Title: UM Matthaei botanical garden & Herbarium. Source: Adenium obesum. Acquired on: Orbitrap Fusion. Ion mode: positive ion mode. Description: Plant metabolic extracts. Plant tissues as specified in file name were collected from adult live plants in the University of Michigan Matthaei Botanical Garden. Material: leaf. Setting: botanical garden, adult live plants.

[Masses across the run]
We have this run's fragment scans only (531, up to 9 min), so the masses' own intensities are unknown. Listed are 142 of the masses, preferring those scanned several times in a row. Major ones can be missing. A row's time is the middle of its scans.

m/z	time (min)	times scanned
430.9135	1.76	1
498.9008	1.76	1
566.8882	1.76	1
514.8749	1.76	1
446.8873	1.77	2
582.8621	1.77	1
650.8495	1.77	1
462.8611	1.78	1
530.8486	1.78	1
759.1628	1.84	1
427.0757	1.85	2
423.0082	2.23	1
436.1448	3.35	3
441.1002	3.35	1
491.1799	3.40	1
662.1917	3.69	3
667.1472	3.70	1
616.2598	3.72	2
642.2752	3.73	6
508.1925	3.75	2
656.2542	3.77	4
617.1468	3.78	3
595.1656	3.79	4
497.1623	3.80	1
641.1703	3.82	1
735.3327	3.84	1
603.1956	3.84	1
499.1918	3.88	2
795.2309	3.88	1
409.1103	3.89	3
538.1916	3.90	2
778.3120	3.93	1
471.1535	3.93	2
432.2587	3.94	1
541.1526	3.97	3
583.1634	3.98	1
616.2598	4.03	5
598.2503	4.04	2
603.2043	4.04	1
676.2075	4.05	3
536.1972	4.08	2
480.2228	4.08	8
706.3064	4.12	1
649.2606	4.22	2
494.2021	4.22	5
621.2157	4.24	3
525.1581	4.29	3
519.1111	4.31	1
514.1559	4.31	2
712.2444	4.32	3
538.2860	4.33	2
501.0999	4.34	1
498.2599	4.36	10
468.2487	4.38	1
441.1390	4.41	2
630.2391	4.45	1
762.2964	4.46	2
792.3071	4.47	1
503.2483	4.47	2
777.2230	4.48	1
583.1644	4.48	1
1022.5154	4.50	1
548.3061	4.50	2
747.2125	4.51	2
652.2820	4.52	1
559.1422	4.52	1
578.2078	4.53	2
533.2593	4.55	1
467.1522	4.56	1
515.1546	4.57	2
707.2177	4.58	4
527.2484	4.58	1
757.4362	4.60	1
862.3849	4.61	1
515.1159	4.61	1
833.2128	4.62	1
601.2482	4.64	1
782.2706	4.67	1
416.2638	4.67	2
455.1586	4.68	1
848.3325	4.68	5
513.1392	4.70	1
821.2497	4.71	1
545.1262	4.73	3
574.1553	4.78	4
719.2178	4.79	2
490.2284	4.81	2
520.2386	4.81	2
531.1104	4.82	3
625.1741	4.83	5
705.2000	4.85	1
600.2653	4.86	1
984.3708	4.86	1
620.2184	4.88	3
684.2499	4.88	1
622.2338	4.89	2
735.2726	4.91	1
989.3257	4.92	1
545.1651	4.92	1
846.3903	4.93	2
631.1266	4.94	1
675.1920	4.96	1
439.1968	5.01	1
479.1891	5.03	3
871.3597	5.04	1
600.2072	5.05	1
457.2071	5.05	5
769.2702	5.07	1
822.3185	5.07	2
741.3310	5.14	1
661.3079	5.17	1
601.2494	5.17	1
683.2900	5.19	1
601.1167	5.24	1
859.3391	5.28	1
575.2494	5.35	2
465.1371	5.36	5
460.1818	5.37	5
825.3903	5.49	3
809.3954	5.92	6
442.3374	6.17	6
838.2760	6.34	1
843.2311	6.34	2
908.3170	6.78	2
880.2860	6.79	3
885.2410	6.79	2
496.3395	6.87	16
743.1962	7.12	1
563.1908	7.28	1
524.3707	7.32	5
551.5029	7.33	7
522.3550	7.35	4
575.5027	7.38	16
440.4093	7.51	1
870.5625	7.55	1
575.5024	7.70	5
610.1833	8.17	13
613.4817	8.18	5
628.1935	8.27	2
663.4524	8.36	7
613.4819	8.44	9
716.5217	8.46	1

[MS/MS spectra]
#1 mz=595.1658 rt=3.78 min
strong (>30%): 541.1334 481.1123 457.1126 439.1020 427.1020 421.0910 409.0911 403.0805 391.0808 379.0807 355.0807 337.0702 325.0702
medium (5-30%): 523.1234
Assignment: [M+H]+ of Vicenin 2 (C27H30O15); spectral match. O=c1cc(-c2ccc(O)cc2)oc2c(C3OC(CO)C(O)C(O)C3O)c(O)c(C3OC(CO)C(O)C(O)C3O)c(O)c12 Stereochemistry is not determined. Class: Phenylpropanoids and polyketides / Flavonoids.
Annotated peaks:
- 541.1334 = C27H25O12+ loss of 3 H2O
- 523.1234 = C27H23O11+
- 481.1123 = C25H21O10+
- 457.1126 = C23H21O10+
- 427.1020 = C22H19O9+
- 355.0807 = C19H15O7+
- 337.0702 = C19H13O6+
- 325.0702 = C18H13O6+

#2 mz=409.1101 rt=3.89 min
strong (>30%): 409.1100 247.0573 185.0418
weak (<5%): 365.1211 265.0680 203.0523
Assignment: [M+Na]+ of C17H22O10; a weak lead is Sinapoylhexoside, COc1cc(C=CC(=O)OC2OC(CO)C(O)C(O)C2O)cc(OC)c1O or something close to it.
Possible structures for C17H22O10 [M+Na]+ (probability):
- Sinapoylhexoside, COc1cc(C=CC(=O)OC2OC(CO)C(O)C(O)C2O)cc(OC)c1O, p=13%
- Sinapic acid O-glucoside, COc1cc(C=CC(=O)O)cc(OC)c1OC1OC(CO)C(O)C(O)C1O, p=7%
- none of these, p=80%
Annotated peaks:
- 409.1100 = C17H22NaO10+ (precursor)
- 247.0573 = C11H12NaO5+
- 185.0418 = C6H10NaO5+

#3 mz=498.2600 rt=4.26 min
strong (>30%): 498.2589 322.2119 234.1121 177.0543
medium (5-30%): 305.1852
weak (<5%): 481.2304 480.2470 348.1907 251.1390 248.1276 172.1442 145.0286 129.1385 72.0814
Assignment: Level 2: Di-feruloyl-spermidine | C27H35N3O6 | [M+H]+ | COc1cc(C=CC(=O)NCCCCNCCCNC(=O)C=Cc2ccc(O)c(OC)c2)ccc1O Stereochemistry is not determined. (Phenols).
Annotated peaks:
- 498.2589 = C27H36N3O6+ (precursor)
- 322.2119 = C17H28N3O3+
- 305.1852 = C17H25N2O3+
- 234.1121 = C13H16NO3+
- 177.0543 = C10H9O3+ feruloyl acylium
- 145.0286 = C9H5O2+

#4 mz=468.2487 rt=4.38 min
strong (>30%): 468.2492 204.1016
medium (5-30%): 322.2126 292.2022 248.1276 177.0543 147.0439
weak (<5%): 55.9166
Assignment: [M+H]+ of C26H33N3O5; a weak lead is COc1cc(C=CC(=O)N(CCCCN)CCCNC(=O)C=Cc2ccc(O)cc2)ccc1O or something close to it.
Possible structures for C26H33N3O5 [M+H]+ (probability):
- COc1cc(C=CC(=O)N(CCCCN)CCCNC(=O)C=Cc2ccc(O)cc2)ccc1O, p=24%
- COc1cc(C=CC(=O)NCCCCNCCCNC(=O)C=Cc2ccc(O)cc2)ccc1O, p=8%
- COc1cc(C=CC(=O)NCCCCN(CCCN)C(=O)C=Cc2ccc(O)cc2)ccc1O, p=3%
- none of these, p=65%
Annotated peaks:
- 468.2492 = C26H34N3O5+ (precursor)
- 322.2126 = C17H28N3O3+
- 292.2022 = C16H26N3O2+
- 248.1276 = C14H18NO3+
- 204.1016 = C12H14NO2+
- 177.0543 = C10H9O3+
- 147.0439 = C9H7O2+

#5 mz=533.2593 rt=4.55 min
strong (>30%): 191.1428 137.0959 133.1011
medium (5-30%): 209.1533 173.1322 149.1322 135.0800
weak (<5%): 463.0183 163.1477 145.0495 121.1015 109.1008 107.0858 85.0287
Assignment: [M+H]+ of C25H40O12; a weak lead is CC1=CC(=O)CC(C)(C)C1C=CC(C)OC1OC(CO)C(O)C(O)C1OC1OC(CO)C(O)C(O)C1O or something close to it. Class: Fatty Acyls.
Possible structures for C25H40O12 [M+H]+ (probability):
- CC1=CC(=O)CC(C)(C)C1C=CC(C)OC1OC(CO)C(O)C(O)C1OC1OC(CO)C(O)C(O)C1O, p=12%
- CC1=CC(=O)CC(C)(C)C1C=CC(C)OC1OC(COC2OC(CO)C(O)C(O)C2O)C(O)C(O)C1O, p=11%
- none of these, p=77%
Annotated peaks:
- 209.1533 = C13H21O2+
- 191.1428 = C13H19O+
- 173.1322 = C13H17+
- 149.1322 = C11H17+
- 137.0959 = C9H13O+
- 135.0800 = C9H11O+
- 133.1011 = C10H13+

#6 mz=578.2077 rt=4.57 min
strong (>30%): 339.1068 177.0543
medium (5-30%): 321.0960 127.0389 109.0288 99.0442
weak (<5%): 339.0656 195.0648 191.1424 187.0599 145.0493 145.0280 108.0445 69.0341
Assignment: [M+NH4]+ of C24H32O15; a weak lead is COc1cc(C=CC(=O)OCC2OC(CO)(OC3OC(COC(C)=O)C(O)C(O)C3O)C(O)C2O)ccc1O or something close to it. Class: Cinnamic acids and derivatives.
Possible structures for C24H32O15 [M+NH4]+ (probability):
- COc1cc(C=CC(=O)OCC2OC(CO)(OC3OC(COC(C)=O)C(O)C(O)C3O)C(O)C2O)ccc1O, p=23%
- none of these, p=77%
Annotated peaks:
- 339.1068 = C16H19O8+
- 321.0960 = C16H17O7+
- 177.0543 = C10H9O3+
- 145.0280 = C9H5O2+
- 127.0389 = C6H7O3+
- 109.0288 = C6H5O2+
- 99.0442 = C5H7O2+

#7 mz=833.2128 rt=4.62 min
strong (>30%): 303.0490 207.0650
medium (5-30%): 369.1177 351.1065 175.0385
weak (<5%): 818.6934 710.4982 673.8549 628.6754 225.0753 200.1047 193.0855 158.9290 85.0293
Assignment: [M+H]+ of C38H40O21; a weak lead is Quercetin 3-(6'''-sinapylglucosyl)(1->2)-galactoside, COc1cc(C=CC(=O)OCC2OC(OC3C(Oc4c(-c5ccc(O)c(O)c5)oc5cc(O)cc(O)c5c4=O)OC(CO)C(O)C3O)C(O)C(O)C2O)cc(OC)c1O or something close to it. Class: Flavonoids.
Possible structures for C38H40O21 [M+H]+ (probability):
- Quercetin 3-(6'''-sinapylglucosyl)(1->2)-galactoside, COc1cc(C=CC(=O)OCC2OC(OC3C(Oc4c(-c5ccc(O)c(O)c5)oc5cc(O)cc(O)c5c4=O)OC(CO)C(O)C3O)C(O)C(O)C2O)cc(OC)c1O, p=22%
- COc1cc(C=CC(=O)OC2C(OC3C(Oc4c(-c5ccc(O)c(O)c5)oc5cc(O)cc(O)c5c4=O)OC(CO)C(O)C3O)OC(CO)C(O)C2O)cc(OC)c1O (in silico), p=4%
- COc1cc(C=CC(=O)OCC2OC(Oc3c(-c4ccc(O)c(O)c4)oc4cc(O)cc(O)c4c3=O)C(OC3OC(CO)C(O)C(O)C3O)C(O)C2O)cc(OC)c1O (in silico), p=4%
- none of these, p=70%
Annotated peaks:
- 369.1177 = C17H21O9+
- 351.1065 = C17H19O8+
- 303.0490 = C15H11O7+
- 207.0650 = C11H11O4+
- 175.0385 = C10H7O3+

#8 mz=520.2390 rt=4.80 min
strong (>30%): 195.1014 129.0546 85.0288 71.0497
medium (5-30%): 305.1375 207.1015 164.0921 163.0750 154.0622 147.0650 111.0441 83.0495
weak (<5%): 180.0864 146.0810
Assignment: [M+NH4]+ of C23H34O12; a weak lead is C=CCc1cc(OC)c(OC2OC(COC3OC(C)C(O)C(O)C3O)C(O)C(O)C2O)c(OC)c1 or something close to it. Class: Organooxygen compounds.
Possible structures for C23H34O12 [M+NH4]+ (probability):
- C=CCc1cc(OC)c(OC2OC(COC3OC(C)C(O)C(O)C3O)C(O)C(O)C2O)c(OC)c1, p=38%
- none of these, p=62%
Annotated peaks:
- 207.1015 = C12H15O3+
- 195.1014 = C11H15O3+
- 180.0864 = C6H14NO5+
- 164.0921 = C6H14NO4+
- 163.0750 = C10H11O2+
- 147.0650 = C6H11O4+
- 129.0546 = C6H9O3+
- 111.0441 = C6H7O2+
- 85.0288 = C4H5O2+
- 83.0495 = C5H7O+
- 71.0497 = C4H7O+

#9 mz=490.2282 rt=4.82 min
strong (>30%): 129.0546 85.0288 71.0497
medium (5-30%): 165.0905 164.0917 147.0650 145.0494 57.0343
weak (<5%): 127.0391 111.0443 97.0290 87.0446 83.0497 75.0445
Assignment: [M+NH4]+ of C22H32O11; a weak lead is Eugenol rutinoside, C=CCc1ccc(OC2OC(COC3OC(C)C(O)C(O)C3O)C(O)C(O)C2O)c(OC)c1 or something close to it.
Possible structures for C22H32O11 [M+NH4]+ (probability):
- Eugenol rutinoside, C=CCc1ccc(OC2OC(COC3OC(C)C(O)C(O)C3O)C(O)C(O)C2O)c(OC)c1, p=35%
- none of these, p=65%
Annotated peaks:
- 165.0905 = C10H13O2+
- 164.0917 = C6H14NO4+
- 147.0650 = C6H11O4+
- 145.0494 = C6H9O4+
- 129.0546 = C6H9O3+
- 127.0391 = C6H7O3+
- 85.0288 = C4H5O2+
- 83.0497 = C5H7O+
- 75.0445 = C3H7O2+
- 71.0497 = C4H7O+
- 57.0343 = C3H5O+

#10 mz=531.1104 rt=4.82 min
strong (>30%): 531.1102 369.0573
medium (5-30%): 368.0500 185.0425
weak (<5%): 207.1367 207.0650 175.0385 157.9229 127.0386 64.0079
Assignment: Likely Syringetin-3-O-glucoside, COc1cc(-c2oc3cc(O)cc(O)c3c(=O)c2OC2OC(CO)C(O)C(O)C2O)cc(OC)c1O or a close isomer (C23H24O13, [M+Na]+). Class: Flavonoids.
Possible structures for C23H24O13 [M+Na]+ (probability):
- Syringetin-3-O-glucoside, COc1cc(-c2oc3cc(O)cc(O)c3c(=O)c2OC2OC(CO)C(O)C(O)C2O)cc(OC)c1O, p=7%
- eupatolitin 3-glucoside, COc1cc2oc(-c3ccc(O)c(O)c3)c(OC3OC(CO)C(O)C(O)C3O)c(=O)c2c(O)c1OC, p=4%
- none of these, p=89%
Annotated peaks:
- 531.1102 = C23H24NaO13+ (precursor)
- 369.0573 = C17H14NaO8+
- 368.0500 = C17H13NaO8+•
- 207.0650 = C11H11O4+
- 185.0425 = C6H10NaO5+

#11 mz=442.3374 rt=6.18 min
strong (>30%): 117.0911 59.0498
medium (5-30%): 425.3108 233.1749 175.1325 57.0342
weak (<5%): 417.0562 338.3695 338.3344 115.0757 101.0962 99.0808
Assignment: Likely PPG (7), CC(O)COC(C)COC(C)COC(C)COC(C)COC(C)COC(C)CO (C21H44O8, [M+NH4]+). Class: Organooxygen compounds.
Possible structures for C21H44O8 [M+NH4]+ (probability):
- PPG (7), CC(O)COC(C)COC(C)COC(C)COC(C)COC(C)COC(C)CO, p=86%
- CC(O)COCC(C)OCC(C)OCC(C)OCC(C)OCC(C)OCC(C)O, p=3%
- none of these, p=11%
Annotated peaks:
- 425.3108 = C21H45O8+ loss of NH3
- 233.1749 = C12H25O4+
- 175.1325 = C9H19O3+
- 117.0911 = C6H13O2+
- 115.0757 = C6H11O2+
- 99.0808 = C6H11O+
- 59.0498 = C3H7O+
- 57.0342 = C3H5O+

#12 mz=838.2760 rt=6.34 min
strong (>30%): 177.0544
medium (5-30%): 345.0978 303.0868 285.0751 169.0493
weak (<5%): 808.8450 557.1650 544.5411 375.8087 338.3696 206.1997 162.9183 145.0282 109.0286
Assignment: Smiglaside C (Not validated), COc1cc(C=CC(=O)OCC2OC(CO)(OC3OC(COC(C)=O)C(OC(C)=O)C(O)C3OC(C)=O)C(OC(=O)C=Cc3ccc(O)c(OC)c3)C2O)ccc1O or a close isomer (C38H44O20, [M+NH4]+). Class: Carboxylic acids and derivatives.
Possible structures for C38H44O20 [M+NH4]+ (probability):
- Smiglaside C (Not validated), COc1cc(C=CC(=O)OCC2OC(CO)(OC3OC(COC(C)=O)C(OC(C)=O)C(O)C3OC(C)=O)C(OC(=O)C=Cc3ccc(O)c(OC)c3)C2O)ccc1O, p=34%
- COc1cc(C=CC(=O)OCC2OC(COC(C)=O)(OC3OC(COC(C)=O)C(O)C(O)C3O)C(OC(=O)C=Cc3ccc(O)c(OC)c3)C2OC(C)=O)ccc1O, p=3%
- none of these, p=63%
Annotated peaks:
- 345.0978 = C18H17O7+
- 303.0868 = C16H15O6+
- 285.0751 = C16H13O5+
- 177.0544 = C10H9O3+
- 169.0493 = C8H9O4+
- 109.0286 = C6H5O2+

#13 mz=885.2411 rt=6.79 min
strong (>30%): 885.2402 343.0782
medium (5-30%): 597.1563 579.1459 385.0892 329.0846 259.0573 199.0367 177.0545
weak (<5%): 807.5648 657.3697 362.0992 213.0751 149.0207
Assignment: COc1cc(C=CC(=O)OCC2OC(COC(C)=O)(OC3OC(COC(C)=O)C(OC(C)=O)C(O)C3OC(C)=O)C(OC(=O)C=Cc3ccc(O)c(OC)c3)C2O)ccc1O or a close isomer (C40H46O21, [M+Na]+). Class: Carboxylic acids and derivatives.
Possible structures for C40H46O21 [M+Na]+ (probability):
- COc1cc(C=CC(=O)OCC2OC(COC(C)=O)(OC3OC(COC(C)=O)C(OC(C)=O)C(O)C3OC(C)=O)C(OC(=O)C=Cc3ccc(O)c(OC)c3)C2O)ccc1O, p=17%
- COc1cc(C=CC(=O)OCC2OC(COC(C)=O)(OC3OC(COC(C)=O)C(O)C(OC(C)=O)C3OC(C)=O)C(OC(=O)C=Cc3ccc(O)c(OC)c3)C2O)ccc1O, p=10%
- COc1cc(C=CC(=O)OCC2OC(COC(C)=O)(OC3OC(COC(C)=O)C(OC(C)=O)C(OC(C)=O)C3O)C(OC(=O)C=Cc3ccc(O)c(OC)c3)C2O)ccc1O, p=6%
- COc1cc(C=CC(=O)OCC2OC(CO)(OC3OC(COC(C)=O)C(OC(C)=O)C(O)C3OC(C)=O)C(OC(=O)C=Cc3ccc(OC(C)=O)c(OC)c3)C2O)ccc1O (in silico), p=4%
- none of these, p=63%
Annotated peaks:
- 885.2402 = C40H46NaO21+ (precursor)
- 597.1563 = C28H30NaO13+
- 579.1459 = C28H28NaO12+
- 385.0892 = C18H18NaO8+
- 343.0782 = C16H16NaO7+
- 329.0846 = C12H18NaO9+
- 259.0573 = C12H12NaO5+
- 213.0751 = C10H13O5+
- 199.0367 = C10H8NaO3+
- 177.0545 = C10H9O3+
- 149.0207 = C6H6NaO3+

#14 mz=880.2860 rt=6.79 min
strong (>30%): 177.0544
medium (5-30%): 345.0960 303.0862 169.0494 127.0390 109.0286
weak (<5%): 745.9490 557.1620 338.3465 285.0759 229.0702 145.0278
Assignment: Elutes with scan 13, and the two masses fit one molecule, C40H46O21, as [M+Na]+ there and [M+NH4]+ here. From this scan alone: [M+NH4]+ of C40H46O21; a weak lead is COc1cc(C=CC(=O)OCC2OC(COC(C)=O)(OC3OC(COC(C)=O)C(O)C(OC(C)=O)C3OC(C)=O)C(OC(=O)C=Cc3ccc(O)c(OC)c3)C2O)ccc1O or something close to it. Class: Carboxylic acids and derivatives.
Annotated peaks:
- 345.0960 = C18H17O7+
- 303.0862 = C16H15O6+
- 285.0759 = C16H13O5+
- 177.0544 = C10H9O3+
- 169.0494 = C8H9O4+
- 127.0390 = C6H7O3+
- 109.0286 = C6H5O2+

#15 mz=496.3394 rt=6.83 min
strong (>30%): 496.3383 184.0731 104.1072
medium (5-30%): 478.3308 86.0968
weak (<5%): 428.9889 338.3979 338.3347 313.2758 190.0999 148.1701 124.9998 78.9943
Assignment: Level 3: LPC 16:0 | C24H50NO7P | [M+H]+. Branching and the place of the chain on the backbone are not determined.
Annotated peaks:
- 496.3383 = C24H51NO7P+ (precursor)
- 478.3308 = C24H49NO6P+ loss of H2O
- 184.0731 = C5H15NO4P+
- 104.1072 = C5H14NO+
- 86.0968 = C5H12N+

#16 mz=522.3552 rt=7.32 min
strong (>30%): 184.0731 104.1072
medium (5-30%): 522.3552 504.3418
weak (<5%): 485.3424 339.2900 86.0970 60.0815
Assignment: Fragments are those of a lysophosphatidylcholine. Mass fits LPC 18:1, C26H52NO7P, as [M+H]+. Double-bond position and branching are not determined.
Annotated peaks:
- 522.3552 = C26H53NO7P+ (precursor)
- 184.0731 = C5H15NO4P+
- 104.1072 = C5H14NO+
- 86.0970 = C5H12N+

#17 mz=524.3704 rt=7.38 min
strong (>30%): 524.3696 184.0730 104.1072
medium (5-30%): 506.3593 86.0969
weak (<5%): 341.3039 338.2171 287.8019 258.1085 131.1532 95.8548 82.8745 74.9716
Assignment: Level 3: LPC 18:0 | C26H54NO7P | [M+H]+. The spectrum gives chain length, not branching or attachment site.
Annotated peaks:
- 524.3696 = C26H55NO7P+ (precursor)
- 506.3593 = C26H53NO6P+ loss of H2O
- 184.0730 = C5H15NO4P+
- 104.1072 = C5H14NO+
- 86.0969 = C5H12N+

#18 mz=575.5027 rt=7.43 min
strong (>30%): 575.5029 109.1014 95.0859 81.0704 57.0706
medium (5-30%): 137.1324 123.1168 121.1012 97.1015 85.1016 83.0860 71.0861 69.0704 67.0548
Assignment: Likely formula C37H68O5 ([M+H-H2O]+, ion C37H67O4+). Class: Glycerolipids.
Annotated peaks:
- 575.5029 = C37H67O4+ (precursor)
- 137.1324 = C10H17+
- 123.1168 = C9H15+
- 121.1012 = C9H13+
- 109.1014 = C8H13+
- 97.1015 = C7H13+
- 95.0859 = C7H11+
- 85.1016 = C6H13+
- 83.0860 = C6H11+
- 81.0704 = C6H9+
- 71.0861 = C5H11+
- 69.0704 = C5H9+
- 67.0548 = C5H7+
- 57.0706 = C4H9+

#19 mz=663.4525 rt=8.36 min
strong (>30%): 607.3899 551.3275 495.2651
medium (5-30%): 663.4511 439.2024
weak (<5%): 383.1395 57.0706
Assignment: Level 2: Tris(2,4-di-tert-butylphenyl)phosphate | C42H63O4P | [M+H]+ | CC(C)(C)c1ccc(OP(=O)(Oc2ccc(C(C)(C)C)cc2C(C)(C)C)Oc2ccc(C(C)(C)C)cc2C(C)(C)C)c(C(C)(C)C)c1. (Organic phosphoric acids and derivatives).
Annotated peaks:
- 663.4511 = C42H64O4P+ (precursor)
- 607.3899 = C38H56O4P+ loss of C4H8
- 551.3275 = C34H48O4P+
- 495.2651 = C30H40O4P+
- 439.2024 = C26H32O4P+
- 383.1395 = C22H24O4P+

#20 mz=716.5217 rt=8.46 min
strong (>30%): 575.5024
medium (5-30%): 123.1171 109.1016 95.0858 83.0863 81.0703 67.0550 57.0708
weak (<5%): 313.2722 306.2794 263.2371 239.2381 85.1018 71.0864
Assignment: phosphatidylethanolamine; PE 34:2; C39H74NO8P; [M+H]+.
Annotated peaks:
- 575.5024 = C37H67O4+
- 263.2371 = C18H31O+
- 123.1171 = C9H15+
- 109.1016 = C8H13+
- 95.0858 = C7H11+
- 83.0863 = C6H11+
- 81.0703 = C6H9+
- 71.0864 = C5H11+
- 67.0550 = C5H7+
- 57.0708 = C4H9+

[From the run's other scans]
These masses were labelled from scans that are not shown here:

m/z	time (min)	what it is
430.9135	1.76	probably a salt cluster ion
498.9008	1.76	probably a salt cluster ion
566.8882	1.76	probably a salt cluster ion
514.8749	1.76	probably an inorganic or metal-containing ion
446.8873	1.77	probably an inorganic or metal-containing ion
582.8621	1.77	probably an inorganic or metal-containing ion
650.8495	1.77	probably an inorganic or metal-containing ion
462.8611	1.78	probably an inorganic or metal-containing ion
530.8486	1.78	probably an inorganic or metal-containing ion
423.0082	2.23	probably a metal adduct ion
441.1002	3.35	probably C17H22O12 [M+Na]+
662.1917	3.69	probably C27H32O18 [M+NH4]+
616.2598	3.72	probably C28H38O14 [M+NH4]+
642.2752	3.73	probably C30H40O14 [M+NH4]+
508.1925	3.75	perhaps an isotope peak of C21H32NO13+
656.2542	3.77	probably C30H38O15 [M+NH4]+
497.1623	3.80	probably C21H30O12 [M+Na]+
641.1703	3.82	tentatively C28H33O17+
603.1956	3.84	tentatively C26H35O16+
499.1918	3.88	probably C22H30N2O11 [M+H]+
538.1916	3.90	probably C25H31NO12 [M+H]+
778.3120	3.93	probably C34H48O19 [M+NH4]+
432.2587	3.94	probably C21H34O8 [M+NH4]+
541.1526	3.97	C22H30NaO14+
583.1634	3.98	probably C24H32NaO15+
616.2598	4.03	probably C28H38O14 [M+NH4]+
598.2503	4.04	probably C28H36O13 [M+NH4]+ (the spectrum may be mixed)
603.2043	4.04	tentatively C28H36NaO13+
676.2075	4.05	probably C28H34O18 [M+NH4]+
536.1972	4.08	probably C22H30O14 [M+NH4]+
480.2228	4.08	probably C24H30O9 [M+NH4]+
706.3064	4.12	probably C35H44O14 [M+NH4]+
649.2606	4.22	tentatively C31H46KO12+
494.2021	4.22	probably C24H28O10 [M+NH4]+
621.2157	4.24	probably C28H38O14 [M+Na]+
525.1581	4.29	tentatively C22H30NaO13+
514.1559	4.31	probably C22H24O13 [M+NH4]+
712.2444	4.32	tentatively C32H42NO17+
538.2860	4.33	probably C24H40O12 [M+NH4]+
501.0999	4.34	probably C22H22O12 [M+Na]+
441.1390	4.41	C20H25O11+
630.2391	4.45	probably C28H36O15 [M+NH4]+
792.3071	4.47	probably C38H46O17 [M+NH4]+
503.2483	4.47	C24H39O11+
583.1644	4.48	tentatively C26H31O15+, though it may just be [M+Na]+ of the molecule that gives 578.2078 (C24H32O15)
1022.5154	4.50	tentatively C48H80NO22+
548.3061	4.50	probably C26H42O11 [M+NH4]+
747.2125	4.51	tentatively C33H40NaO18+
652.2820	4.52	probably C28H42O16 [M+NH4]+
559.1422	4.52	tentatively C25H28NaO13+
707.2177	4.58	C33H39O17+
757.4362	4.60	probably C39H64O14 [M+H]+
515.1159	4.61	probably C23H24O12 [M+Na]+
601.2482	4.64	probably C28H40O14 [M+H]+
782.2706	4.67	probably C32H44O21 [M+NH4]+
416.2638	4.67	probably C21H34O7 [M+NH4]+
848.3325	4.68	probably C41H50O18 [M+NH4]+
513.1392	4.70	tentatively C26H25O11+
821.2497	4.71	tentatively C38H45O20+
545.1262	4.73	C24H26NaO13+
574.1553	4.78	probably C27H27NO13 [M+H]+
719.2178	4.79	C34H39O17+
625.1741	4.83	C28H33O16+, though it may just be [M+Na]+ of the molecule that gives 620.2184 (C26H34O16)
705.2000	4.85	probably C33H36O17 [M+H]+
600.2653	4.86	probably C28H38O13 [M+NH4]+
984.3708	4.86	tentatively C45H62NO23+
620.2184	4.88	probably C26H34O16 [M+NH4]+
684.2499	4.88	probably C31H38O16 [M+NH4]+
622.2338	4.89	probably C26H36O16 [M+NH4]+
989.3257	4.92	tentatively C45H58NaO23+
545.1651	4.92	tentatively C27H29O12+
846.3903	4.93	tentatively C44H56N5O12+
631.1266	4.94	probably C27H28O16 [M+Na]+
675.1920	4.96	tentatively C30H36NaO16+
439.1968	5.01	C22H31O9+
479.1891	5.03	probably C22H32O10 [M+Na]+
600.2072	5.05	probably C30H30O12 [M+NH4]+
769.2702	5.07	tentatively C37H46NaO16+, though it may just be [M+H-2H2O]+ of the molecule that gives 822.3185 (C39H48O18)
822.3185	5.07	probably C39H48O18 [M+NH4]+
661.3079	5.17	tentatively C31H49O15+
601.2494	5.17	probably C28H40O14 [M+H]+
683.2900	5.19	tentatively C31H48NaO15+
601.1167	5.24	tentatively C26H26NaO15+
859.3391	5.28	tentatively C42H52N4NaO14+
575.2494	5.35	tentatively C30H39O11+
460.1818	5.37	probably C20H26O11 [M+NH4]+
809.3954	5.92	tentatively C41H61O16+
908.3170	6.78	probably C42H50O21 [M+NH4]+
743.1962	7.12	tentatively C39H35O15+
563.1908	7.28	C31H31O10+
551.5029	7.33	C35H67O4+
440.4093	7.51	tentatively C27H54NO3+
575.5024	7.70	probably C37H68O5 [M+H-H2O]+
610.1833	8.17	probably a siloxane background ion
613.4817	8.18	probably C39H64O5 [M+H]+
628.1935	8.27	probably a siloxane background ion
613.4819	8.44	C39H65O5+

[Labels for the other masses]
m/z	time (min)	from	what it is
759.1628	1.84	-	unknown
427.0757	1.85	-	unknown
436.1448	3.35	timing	probably [M+NH4]+ of the molecule that gives 441.1002 (C17H22O12)
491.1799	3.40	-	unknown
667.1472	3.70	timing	probably [M+Na]+ of the molecule that gives 662.1917 (C27H32O18)
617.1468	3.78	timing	probably [M+Na]+ of the molecule that gives 595.1656 (putatively Vicenin 2)
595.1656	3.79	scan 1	putatively Vicenin 2, C27H30O15 [M+H]+
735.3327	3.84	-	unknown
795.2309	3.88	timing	probably [2M+Na]+ of the molecule that gives 409.1103 (tentatively Sinapoylhexoside or an isomer)
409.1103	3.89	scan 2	tentatively Sinapoylhexoside or an isomer, C17H22O10 [M+Na]+
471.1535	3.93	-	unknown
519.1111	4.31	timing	probably [M+Na]+ of the molecule that gives 514.1559 (C22H24O13)
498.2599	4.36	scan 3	putatively Di-feruloyl-spermidine, C27H35N3O6 [M+H]+
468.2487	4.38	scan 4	tentatively COc1cc(C=CC(=O)N(CCCCN)CCCNC(=O)C=Cc2ccc(O)cc2)ccc1O or an isomer, C26H33N3O5 [M+H]+
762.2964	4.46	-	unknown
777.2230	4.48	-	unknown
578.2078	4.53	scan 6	tentatively COc1cc(C=CC(=O)OCC2OC(CO)(OC3OC(COC(C)=O)C(O)C(O)C3O)C(O)C2O)ccc1O or an isomer, C24H32O15 [M+NH4]+
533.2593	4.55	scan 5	tentatively CC1=CC(=O)CC(C)(C)C1C=CC(C)OC1OC(CO)C(O)C(O)C1OC1OC(CO)C(O)C(O)C1O or an isomer, C25H40O12 [M+H]+
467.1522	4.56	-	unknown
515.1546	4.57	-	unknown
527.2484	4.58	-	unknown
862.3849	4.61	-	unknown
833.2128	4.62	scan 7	tentatively Quercetin 3-(6'''-sinapylglucosyl)(1->2)-galactoside or an isomer, C38H40O21 [M+H]+
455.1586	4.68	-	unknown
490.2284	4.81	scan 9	tentatively Eugenol rutinoside or an isomer, C22H32O11 [M+NH4]+
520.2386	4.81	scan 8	tentatively C=CCc1cc(OC)c(OC2OC(COC3OC(C)C(O)C(O)C3O)C(O)C(O)C2O)c(OC)c1 or an isomer, C23H34O12 [M+NH4]+
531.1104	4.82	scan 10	likely Syringetin-3-O-glucoside or an isomer, C23H24O13 [M+Na]+
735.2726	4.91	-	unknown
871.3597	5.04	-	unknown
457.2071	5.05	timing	probably [M+H]+ of the molecule that gives 479.1891 (C22H32O10)
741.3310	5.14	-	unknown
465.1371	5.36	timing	probably [M+Na]+ of the molecule that gives 460.1818 (C20H26O11)
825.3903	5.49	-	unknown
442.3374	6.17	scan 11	likely PPG (7), C21H44O8 [M+NH4]+, usually a lab contaminant
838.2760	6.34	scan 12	Smiglaside C (Not validated) or an isomer, C38H44O20 [M+NH4]+
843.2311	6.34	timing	probably [M+Na]+ of the molecule that gives 838.2760 (Smiglaside C (Not validated) or an isomer)
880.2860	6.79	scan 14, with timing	tentatively COc1cc(C=CC(=O)OCC2OC(COC(C)=O)(OC3OC(COC(C)=O)C(O)C(OC(C)=O)C3OC(C)=O)C(OC(=O)C=Cc3ccc(O)c(OC)c3)C2O)ccc1O or an isomer, C40H46O21 [M+NH4]+, though it may just be [M+NH4]+ of the molecule that gives 885.2410 (C40H46O21)
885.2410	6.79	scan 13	COc1cc(C=CC(=O)OCC2OC(COC(C)=O)(OC3OC(COC(C)=O)C(OC(C)=O)C(O)C3OC(C)=O)C(OC(=O)C=Cc3ccc(O)c(OC)c3)C2O)ccc1O or an isomer, C40H46O21 [M+Na]+
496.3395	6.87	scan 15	LPC 16:0, C24H50NO7P [M+H]+
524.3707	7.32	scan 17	LPC 18:0, C26H54NO7P [M+H]+
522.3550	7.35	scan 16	LPC 18:1, C26H52NO7P [M+H]+
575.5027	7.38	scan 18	probably C37H68O5 [M+H-H2O]+
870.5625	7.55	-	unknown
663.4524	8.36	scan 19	putatively Tris(2,4-di-tert-butylphenyl)phosphate, C42H63O4P [M+H]+, usually a lab contaminant
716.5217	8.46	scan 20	PE 34:2, C39H74NO8P [M+H]+

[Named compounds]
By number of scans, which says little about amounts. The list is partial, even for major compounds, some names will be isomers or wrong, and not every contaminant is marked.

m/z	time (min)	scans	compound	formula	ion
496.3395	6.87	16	LPC 16:0	C24H50NO7P	[M+H]+
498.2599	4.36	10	putatively Di-feruloyl-spermidine	C27H35N3O6	[M+H]+
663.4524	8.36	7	putatively Tris(2,4-di-tert-butylphenyl)phosphate, usually a lab contaminant	C42H63O4P	[M+H]+
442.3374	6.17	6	likely PPG (7), usually a lab contaminant	C21H44O8	[M+NH4]+
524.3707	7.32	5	LPC 18:0	C26H54NO7P	[M+H]+
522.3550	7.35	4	LPC 18:1	C26H52NO7P	[M+H]+
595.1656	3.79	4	putatively Vicenin 2	C27H30O15	[M+H]+
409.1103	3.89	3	tentatively Sinapoylhexoside or an isomer	C17H22O10	[M+Na]+
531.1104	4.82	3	likely Syringetin-3-O-glucoside or an isomer	C23H24O13	[M+Na]+
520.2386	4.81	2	tentatively C=CCc1cc(OC)c(OC2OC(COC3OC(C)C(O)C(O)C3O)C(O)C(O)C2O)c(OC)c1 or an isomer	C23H34O12	[M+NH4]+
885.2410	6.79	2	COc1cc(C=CC(=O)OCC2OC(COC(C)=O)(OC3OC(COC(C)=O)C(OC(C)=O)C(O)C3OC(C)=O)C(OC(=O)C=Cc3ccc(O)c(OC)c3)C2O)ccc1O or an isomer	C40H46O21	[M+Na]+
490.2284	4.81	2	tentatively Eugenol rutinoside or an isomer	C22H32O11	[M+NH4]+
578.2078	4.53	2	tentatively COc1cc(C=CC(=O)OCC2OC(CO)(OC3OC(COC(C)=O)C(O)C(O)C3O)C(O)C2O)ccc1O or an isomer	C24H32O15	[M+NH4]+
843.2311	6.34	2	Smiglaside C (Not validated) or an isomer	C38H44O20	probably [M+Na]+
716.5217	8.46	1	PE 34:2	C39H74NO8P	[M+H]+
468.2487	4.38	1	tentatively COc1cc(C=CC(=O)N(CCCCN)CCCNC(=O)C=Cc2ccc(O)cc2)ccc1O or an isomer	C26H33N3O5	[M+H]+
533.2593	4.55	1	tentatively CC1=CC(=O)CC(C)(C)C1C=CC(C)OC1OC(CO)C(O)C(O)C1OC1OC(CO)C(O)C(O)C1O or an isomer	C25H40O12	[M+H]+
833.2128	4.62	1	tentatively Quercetin 3-(6'''-sinapylglucosyl)(1->2)-galactoside or an isomer	C38H40O21	[M+H]+